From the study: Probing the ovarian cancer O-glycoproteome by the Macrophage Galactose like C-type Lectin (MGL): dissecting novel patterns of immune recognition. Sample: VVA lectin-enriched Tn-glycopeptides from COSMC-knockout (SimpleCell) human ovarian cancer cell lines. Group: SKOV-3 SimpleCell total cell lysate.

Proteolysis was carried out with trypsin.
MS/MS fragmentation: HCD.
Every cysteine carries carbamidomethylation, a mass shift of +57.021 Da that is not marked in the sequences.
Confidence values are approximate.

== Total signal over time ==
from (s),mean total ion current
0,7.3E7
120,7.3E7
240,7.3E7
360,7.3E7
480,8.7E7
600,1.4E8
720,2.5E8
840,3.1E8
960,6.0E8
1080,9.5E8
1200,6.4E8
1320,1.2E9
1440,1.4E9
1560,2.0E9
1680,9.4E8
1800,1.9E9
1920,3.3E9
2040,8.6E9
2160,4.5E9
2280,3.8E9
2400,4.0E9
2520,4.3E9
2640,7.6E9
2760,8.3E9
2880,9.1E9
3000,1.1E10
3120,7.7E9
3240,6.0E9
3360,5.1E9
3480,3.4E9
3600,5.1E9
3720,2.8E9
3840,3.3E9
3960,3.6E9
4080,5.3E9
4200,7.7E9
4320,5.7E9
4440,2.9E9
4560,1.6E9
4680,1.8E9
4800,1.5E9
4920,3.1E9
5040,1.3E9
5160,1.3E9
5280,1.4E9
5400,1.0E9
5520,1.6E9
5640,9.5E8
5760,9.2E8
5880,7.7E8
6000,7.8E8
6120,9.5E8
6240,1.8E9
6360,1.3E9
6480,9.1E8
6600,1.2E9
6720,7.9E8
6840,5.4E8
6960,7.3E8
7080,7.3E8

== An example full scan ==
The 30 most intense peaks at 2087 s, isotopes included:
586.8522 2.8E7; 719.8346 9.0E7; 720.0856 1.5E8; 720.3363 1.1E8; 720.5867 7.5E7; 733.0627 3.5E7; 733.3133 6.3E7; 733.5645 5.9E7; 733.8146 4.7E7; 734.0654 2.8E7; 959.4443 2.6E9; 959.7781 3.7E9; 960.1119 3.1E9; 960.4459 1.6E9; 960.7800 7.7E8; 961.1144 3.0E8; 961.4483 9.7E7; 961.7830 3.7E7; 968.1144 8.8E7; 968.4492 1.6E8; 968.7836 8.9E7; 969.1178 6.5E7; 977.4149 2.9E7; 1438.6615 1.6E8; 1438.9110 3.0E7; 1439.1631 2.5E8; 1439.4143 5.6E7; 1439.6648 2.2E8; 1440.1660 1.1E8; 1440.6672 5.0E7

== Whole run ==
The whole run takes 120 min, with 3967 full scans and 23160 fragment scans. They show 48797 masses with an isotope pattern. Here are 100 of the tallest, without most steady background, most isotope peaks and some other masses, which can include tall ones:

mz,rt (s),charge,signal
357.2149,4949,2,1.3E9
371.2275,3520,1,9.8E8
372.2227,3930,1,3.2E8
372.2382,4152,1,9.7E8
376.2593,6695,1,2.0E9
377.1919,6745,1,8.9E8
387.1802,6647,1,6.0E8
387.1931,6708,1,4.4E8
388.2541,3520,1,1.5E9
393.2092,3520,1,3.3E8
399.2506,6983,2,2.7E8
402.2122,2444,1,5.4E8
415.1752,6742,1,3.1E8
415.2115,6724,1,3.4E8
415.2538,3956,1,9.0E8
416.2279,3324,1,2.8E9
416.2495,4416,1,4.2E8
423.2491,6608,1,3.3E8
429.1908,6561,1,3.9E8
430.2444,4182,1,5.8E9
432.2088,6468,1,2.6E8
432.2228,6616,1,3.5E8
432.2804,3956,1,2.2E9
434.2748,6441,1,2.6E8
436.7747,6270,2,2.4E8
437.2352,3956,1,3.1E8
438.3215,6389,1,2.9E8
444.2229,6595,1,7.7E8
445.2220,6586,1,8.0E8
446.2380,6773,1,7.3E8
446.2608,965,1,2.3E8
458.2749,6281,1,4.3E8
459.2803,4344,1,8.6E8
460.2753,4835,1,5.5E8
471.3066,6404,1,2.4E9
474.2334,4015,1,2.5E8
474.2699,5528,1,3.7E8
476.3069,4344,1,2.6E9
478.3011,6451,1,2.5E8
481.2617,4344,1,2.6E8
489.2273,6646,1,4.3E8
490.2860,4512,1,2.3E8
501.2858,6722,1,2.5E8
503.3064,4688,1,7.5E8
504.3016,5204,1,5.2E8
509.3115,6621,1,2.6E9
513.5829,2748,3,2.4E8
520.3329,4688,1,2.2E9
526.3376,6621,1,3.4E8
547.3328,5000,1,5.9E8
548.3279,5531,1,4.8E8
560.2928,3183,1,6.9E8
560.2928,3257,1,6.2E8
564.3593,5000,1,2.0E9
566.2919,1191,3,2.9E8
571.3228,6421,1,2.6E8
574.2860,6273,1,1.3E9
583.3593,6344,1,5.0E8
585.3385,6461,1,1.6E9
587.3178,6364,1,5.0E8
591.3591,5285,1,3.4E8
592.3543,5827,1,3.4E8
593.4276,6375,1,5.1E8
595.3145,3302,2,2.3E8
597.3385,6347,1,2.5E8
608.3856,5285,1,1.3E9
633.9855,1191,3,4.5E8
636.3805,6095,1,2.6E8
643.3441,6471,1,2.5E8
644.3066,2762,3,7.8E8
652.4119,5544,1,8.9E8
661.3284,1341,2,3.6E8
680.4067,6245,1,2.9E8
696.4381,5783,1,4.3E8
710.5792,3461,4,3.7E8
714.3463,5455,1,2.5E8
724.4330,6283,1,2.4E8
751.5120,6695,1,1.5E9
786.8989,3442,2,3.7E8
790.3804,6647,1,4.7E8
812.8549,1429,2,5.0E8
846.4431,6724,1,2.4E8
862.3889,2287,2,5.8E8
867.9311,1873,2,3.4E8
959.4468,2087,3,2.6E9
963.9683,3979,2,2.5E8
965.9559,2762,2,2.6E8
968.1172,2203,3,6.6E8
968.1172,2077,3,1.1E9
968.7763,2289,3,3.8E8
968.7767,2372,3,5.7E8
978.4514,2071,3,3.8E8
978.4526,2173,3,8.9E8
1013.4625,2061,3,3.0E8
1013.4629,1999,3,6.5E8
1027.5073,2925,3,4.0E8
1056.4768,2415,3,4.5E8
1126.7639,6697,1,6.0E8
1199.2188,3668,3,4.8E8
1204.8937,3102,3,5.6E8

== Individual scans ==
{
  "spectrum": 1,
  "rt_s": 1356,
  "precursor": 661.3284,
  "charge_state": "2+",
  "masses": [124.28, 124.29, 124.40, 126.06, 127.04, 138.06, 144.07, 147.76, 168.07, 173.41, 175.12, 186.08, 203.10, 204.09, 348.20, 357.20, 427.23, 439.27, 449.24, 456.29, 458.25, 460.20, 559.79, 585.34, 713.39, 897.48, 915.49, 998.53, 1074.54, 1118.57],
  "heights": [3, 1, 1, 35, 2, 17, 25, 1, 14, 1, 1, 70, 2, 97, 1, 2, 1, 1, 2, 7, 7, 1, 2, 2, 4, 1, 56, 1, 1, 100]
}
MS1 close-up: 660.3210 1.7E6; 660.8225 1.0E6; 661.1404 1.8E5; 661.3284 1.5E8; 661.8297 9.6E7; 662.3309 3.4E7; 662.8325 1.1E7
Putative peptide: TTQEPLAR plus O-linked sugar of composition HexNAc2 (+406.159 Da), site not determined - highly likely, 90%
Interpreted peaks:
mz,ion
1118.57,Y1+
204.09,ox HexNAc
186.08,ox HexNAc-H2O
915.49,Y0+
144.07,ox HexNAc fragment
138.06,ox HexNAc fragment
168.07,ox HexNAc-2H2O
458.25,Y0++
456.29,y(4)+
713.39,y(6)+
585.34,y(5)+
559.79,Y1++
357.20,y(6)++
203.10,b(2)+
439.27,y(4)-NH3+
348.20,y(6)-H2O++
175.12,y(1)+
460.20,b(4)+

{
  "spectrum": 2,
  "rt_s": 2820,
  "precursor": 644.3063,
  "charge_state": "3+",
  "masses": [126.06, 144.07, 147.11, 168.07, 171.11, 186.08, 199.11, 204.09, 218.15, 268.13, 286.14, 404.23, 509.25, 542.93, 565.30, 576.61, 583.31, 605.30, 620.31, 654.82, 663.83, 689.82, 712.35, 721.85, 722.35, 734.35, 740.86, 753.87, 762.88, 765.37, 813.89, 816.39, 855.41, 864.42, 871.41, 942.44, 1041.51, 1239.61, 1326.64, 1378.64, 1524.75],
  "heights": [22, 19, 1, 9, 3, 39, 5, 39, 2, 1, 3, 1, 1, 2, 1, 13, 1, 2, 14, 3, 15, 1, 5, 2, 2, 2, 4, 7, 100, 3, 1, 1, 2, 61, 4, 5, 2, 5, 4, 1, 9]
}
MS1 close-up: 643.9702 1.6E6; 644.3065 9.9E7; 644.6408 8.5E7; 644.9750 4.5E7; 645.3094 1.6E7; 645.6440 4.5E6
Putative peptide: T[HexNAc]PS[HexNAc]PTVAHESNWAK - about even, 40% or none of these - about even, 60%
Interpreted peaks:
mz,ion
620.31,y(11)++
942.44,y(8)+
1239.61,y(11)+
871.41,y(7)+
765.37,y(12)++
734.35,y(6)+
218.15,y(2)+
605.30,y(5)+
542.93,y(13)+++
1041.51,y(9)+
147.11,y(1)+
404.23,y(3)+
813.89,y(13)++

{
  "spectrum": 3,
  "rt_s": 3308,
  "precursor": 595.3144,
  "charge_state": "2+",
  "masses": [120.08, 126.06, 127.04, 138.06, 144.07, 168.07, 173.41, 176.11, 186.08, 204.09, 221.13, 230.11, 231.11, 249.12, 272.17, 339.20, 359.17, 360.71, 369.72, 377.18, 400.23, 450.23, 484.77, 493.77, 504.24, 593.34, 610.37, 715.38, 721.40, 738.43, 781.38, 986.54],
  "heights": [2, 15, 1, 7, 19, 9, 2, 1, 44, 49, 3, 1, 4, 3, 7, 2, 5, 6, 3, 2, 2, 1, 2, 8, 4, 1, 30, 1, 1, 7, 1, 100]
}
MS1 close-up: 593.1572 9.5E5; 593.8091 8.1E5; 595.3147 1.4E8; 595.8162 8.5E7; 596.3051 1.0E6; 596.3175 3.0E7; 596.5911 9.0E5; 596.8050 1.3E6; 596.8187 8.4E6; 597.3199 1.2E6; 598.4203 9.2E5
Putative peptide: FT[Glycan:O-HexNAc1]QPLQPR - highly likely, 90%
Interpreted peaks:
mz,ion
986.54,Y0+
204.09,ox HexNAc
186.08,ox HexNAc-H2O
610.37,y(5)+
144.07,ox HexNAc fragment
168.07,ox HexNAc-2H2O
493.77,Y0++
138.06,ox HexNAc fragment
272.17,y(2)+
738.43,y(6)+
359.17,b(3)-H2O+
231.11,b(2)-H2O+
249.12,b(2)+
221.13,a(2)+
369.72,y(6)++
120.08,imm. F
339.20,int QPL
377.18,b(3)+
400.23,y(3)+
715.38,b(6)+
721.40,y(6)-NH3+
230.11,int TQ
593.34,y(5)-NH3+

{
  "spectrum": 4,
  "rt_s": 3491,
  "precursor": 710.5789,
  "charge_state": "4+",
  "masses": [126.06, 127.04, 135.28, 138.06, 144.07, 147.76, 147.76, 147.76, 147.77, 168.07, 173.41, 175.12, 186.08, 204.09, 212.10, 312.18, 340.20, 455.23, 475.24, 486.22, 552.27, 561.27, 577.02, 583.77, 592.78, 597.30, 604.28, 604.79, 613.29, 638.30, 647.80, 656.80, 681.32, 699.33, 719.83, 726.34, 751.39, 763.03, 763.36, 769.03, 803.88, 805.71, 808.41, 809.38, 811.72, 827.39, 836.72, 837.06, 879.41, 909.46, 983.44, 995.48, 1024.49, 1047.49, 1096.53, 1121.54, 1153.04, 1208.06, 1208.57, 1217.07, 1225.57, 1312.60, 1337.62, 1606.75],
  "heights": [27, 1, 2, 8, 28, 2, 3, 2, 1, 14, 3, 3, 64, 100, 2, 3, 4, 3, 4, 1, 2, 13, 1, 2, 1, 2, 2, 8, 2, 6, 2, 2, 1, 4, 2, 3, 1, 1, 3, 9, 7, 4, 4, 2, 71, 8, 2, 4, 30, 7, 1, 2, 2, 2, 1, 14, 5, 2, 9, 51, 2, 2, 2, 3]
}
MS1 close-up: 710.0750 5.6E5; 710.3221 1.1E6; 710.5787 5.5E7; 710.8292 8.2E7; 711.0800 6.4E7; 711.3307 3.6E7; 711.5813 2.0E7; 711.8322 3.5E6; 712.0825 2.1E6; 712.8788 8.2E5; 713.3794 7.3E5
Putative peptide: GAPNKEETPATESPDTGLYYHR, carrying O-linked sugar of composition HexNAc2 (+406.159 Da) at an undetermined site - highly likely, 90%
Interpreted peaks:
mz,ion
204.09,ox HexNAc
811.72,Y0+++
186.08,ox HexNAc-H2O
1217.07,Y0++
879.41,Y1+++
144.07,ox HexNAc fragment
1121.54,y(9)+
168.07,ox HexNAc-2H2O
561.27,y(9)++
769.03,y(20)+++
1208.57,y(10)+
604.79,y(10)++
138.06,ox HexNAc fragment
827.39,b(8)+
803.88,y(14)++
909.46,y(7)+
638.30,y(4)+
1153.04,y(20)++
699.33,int PNKEET
475.24,y(3)+
808.41,y(6)+
340.20,int PNK
312.18,y(2)+
1606.75,y(14)+
455.23,y(7)++
175.12,y(1)+
726.34,b(7)+
719.83,y(12)++
1312.60,b(13)+
212.10,int PN
1024.49,y(8)+
809.38,b(8)-H2O+
995.48,b(10)+
1337.62,y(11)+
1225.57,b(12)+
604.28,b(12)-H2O++
656.80,b(13)++
613.29,b(12)++
647.80,b(13)-H2O++
1047.49,y(18)++
552.27,y(9)-H2O++
597.30,b(6)+
983.44,y(17)++
751.39,y(5)+
486.22,int PATES
1096.53,b(11)+
577.02,y(20)++++

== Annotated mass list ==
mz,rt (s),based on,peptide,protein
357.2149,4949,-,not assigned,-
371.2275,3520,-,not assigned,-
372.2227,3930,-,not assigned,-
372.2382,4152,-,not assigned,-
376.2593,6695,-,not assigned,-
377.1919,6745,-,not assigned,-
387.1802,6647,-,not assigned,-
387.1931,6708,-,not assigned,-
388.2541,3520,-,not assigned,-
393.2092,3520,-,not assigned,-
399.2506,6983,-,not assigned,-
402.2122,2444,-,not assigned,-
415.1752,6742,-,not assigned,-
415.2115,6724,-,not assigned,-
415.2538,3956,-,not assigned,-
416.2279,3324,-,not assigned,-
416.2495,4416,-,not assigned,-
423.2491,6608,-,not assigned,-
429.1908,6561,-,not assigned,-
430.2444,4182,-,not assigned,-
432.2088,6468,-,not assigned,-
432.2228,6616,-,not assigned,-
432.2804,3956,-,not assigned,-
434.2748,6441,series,"likely a PEG-type polymer or detergent, one of a series 44.026 Da apart in neutral mass",-
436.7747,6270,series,"likely a PEG-type polymer or detergent, one of a series 44.026 Da apart in neutral mass",-
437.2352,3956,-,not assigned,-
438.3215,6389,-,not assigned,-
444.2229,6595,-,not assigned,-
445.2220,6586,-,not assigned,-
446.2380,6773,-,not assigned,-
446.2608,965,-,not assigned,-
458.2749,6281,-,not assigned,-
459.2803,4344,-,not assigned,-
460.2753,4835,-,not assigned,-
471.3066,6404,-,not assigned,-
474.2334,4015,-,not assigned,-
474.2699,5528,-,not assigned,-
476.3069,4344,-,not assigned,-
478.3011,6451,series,"likely a PEG-type polymer or detergent, one of a series 44.026 Da apart in neutral mass",-
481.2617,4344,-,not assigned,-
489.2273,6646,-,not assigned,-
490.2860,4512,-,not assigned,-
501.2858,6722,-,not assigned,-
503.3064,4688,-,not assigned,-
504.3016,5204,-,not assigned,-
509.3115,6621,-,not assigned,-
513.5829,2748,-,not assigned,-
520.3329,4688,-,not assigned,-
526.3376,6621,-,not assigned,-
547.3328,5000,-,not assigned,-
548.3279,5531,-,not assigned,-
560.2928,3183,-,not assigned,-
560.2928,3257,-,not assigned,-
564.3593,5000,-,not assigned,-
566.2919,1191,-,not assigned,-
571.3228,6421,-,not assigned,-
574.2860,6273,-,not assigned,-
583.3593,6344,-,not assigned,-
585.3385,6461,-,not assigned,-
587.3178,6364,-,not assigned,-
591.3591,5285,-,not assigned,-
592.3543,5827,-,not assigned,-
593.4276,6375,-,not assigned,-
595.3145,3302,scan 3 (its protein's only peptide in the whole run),FT[Glycan:O-HexNAc1]QPLQPR,DCBLD2 (rests on one peptide)
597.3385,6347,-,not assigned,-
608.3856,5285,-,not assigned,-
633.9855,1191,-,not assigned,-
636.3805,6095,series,"likely a PEG-type polymer or detergent, one of a series 44.026 Da apart in neutral mass",-
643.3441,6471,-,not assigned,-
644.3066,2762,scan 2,T[HexNAc]PS[HexNAc]PTVAHESNWAK (only a guess),"PODXL, if the peptide is right"
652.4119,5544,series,"likely a PEG-type polymer or detergent, one of a series 44.026 Da apart in neutral mass",-
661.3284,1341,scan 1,"TTQEPLAR and O-linked sugar of composition HexNAc2 (+406.159 Da), position not fixed by the fragments",APP
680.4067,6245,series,"likely a PEG-type polymer or detergent, one of a series 44.026 Da apart in neutral mass",-
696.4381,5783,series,"likely a PEG-type polymer or detergent, one of a series 44.026 Da apart in neutral mass",-
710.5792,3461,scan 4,"GAPNKEETPATESPDTGLYYHR, carrying O-linked sugar of composition HexNAc2 (+406.159 Da) at an undetermined site",NUCB1
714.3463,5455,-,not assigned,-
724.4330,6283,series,"likely a PEG-type polymer or detergent, one of a series 44.026 Da apart in neutral mass",-
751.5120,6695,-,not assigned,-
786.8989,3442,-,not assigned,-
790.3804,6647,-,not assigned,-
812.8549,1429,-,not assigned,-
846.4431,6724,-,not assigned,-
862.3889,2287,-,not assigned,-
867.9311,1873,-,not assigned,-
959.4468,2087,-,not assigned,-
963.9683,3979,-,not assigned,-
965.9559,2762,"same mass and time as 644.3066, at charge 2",T[HexNAc]PS[HexNAc]PTVAHESNWAK (only a guess),"PODXL, if the peptide is right"
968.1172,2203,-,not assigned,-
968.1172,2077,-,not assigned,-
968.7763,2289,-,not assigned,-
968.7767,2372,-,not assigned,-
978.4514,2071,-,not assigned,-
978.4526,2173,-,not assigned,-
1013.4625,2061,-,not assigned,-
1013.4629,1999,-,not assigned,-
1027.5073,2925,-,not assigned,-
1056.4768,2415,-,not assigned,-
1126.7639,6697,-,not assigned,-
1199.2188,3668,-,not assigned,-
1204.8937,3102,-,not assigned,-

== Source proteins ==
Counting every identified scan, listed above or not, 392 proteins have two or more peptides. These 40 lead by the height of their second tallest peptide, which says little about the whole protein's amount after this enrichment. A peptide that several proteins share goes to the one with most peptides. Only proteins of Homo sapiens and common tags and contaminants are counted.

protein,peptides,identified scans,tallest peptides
"Actin, cytoplasmic 2 (ACTG1, P63261) (or a close relative)",18,81,3.0E8 2.8E8 1.3E8
"Versican core protein (VCAN, P13611)",46,118,2.4E8 2.3E8 1.5E8
"Histone H2A.Z (H2AZ1, P0C0S5) (or a close relative)",3,27,2.3E8 1.8E8 1.6E7
"Histone H2B type 1-J (H2BC11, P06899) (or a close relative)",6,29,2.7E8 1.6E8 1.5E8
"Histone H4 (H4C1, P62805)",8,33,1.7E8 1.5E8 1.5E8
"Histone H3.3 (H3-3A, P84243) (or a close relative)",5,19,1.7E8 1.5E8 1.1E8
"Dystroglycan 1 (DAG1, Q14118)",5,15,2.1E8 1.2E8 4.2E7
"Golgi integral membrane protein 4 (GOLIM4, O00461)",4,10,8.2E7 7.1E7 4.0E7
"Nucleophosmin (NPM1, P06748)",6,36,1.1E8 7.0E7 1.7E7
"Protein GOLM2 (GOLM2, Q6P4E1)",6,14,7.7E7 6.6E7 1.8E7
"Vimentin (VIM, P08670)",26,75,6.7E7 6.4E7 4.1E7
"CD44 antigen (CD44, P16070)",2,11,3.7E8 6.4E7
"Histone H1.4 (H1-4, P10412)",7,29,1.9E8 6.0E7 5.7E7
"Nucleobindin-1 (NUCB1, Q02818)",3,16,3.7E8 5.7E7 1.7E7
"Endoplasmic reticulum mannosyl-oligosaccharide 1,2-alpha-mannosidase (MAN1B1, Q9UKM7)",5,15,7.7E7 5.7E7 6.8E6
"Agrin (AGRN, O00468)",3,12,2.3E8 5.3E7 1.0E7
"Trans-Golgi network integral membrane protein 2 (TGOLN2, O43493)",6,24,1.1E8 5.2E7 2.0E7
"Keratin, type II cytoskeletal 8 (KRT8, P05787)",29,100,7.6E7 4.7E7 4.2E7
"Podocalyxin (PODXL, O00592)",7,29,7.8E8 4.2E7 8.3E6
"Volume-regulated anion channel subunit LRRC8D (LRRC8D, Q7L1W4)",4,9,5.9E7 3.7E7 3.0E6
"Amyloid-beta precursor protein (APP, P05067)",7,22,3.6E8 3.2E7 3.0E7
"Nidogen-2 (NID2, Q14112)",3,10,5.2E7 3.2E7 1.4E7
"Endoplasmic reticulum chaperone BiP (HSPA5, P11021)",20,53,4.3E7 3.1E7 2.5E7
"von Willebrand factor A domain-containing protein 1 (VWA1, Q6PCB0)",2,4,4.8E7 3.1E7
"Annexin A2 (ANXA2, P07355)",17,39,3.4E7 3.0E7 2.7E7
"60 kDa heat shock protein, mitochondrial (HSPD1, P10809)",16,45,5.3E7 2.9E7 2.6E7
"Nucleolin (NCL, P19338)",15,31,3.1E7 2.9E7 2.6E7
"Elongation factor 1-alpha 1 (EEF1A1, P68104) (or a close relative)",8,24,2.4E7 2.4E7 2.1E7
"Protein S100-A6 (S100A6, P06703)",3,8,3.6E7 2.4E7 1.5E7
"Keratin, type I cytoskeletal 19 (KRT19, P08727)",21,43,2.5E7 2.3E7 2.1E7
"Alpha-enolase (ENO1, P06733)",15,30,5.9E7 2.3E7 1.9E7
"Prelamin-A/C (LMNA, P02545)",25,51,2.3E7 2.2E7 2.0E7
"Matrix-remodeling-associated protein 5 (MXRA5, Q9NR99)",12,22,2.9E7 2.2E7 2.1E7
"Alpha-2-HS-glycoprotein (AHSG, P12763, Bos taurus), a common contaminant",7,18,2.9E7 2.2E7 1.2E7
"Syndecan-3 (SDC3, O75056)",3,14,5.4E7 2.1E7 1.2E7
"Heterogeneous nuclear ribonucleoprotein U (HNRNPU, Q00839)",18,41,2.6E7 1.9E7 1.7E7
"Heterogeneous nuclear ribonucleoprotein A1 (HNRNPA1, P09651)",13,38,2.2E7 1.8E7 1.8E7
"Keratin, type I cytoskeletal 18 (KRT18, P05783)",14,32,2.0E7 1.8E7 1.8E7
"Prothymosin alpha (PTMA, P06454)",6,17,3.9E7 1.8E7 1.7E7
"Prosaposin (PSAP, P07602)",7,14,2.7E7 1.8E7 6.0E6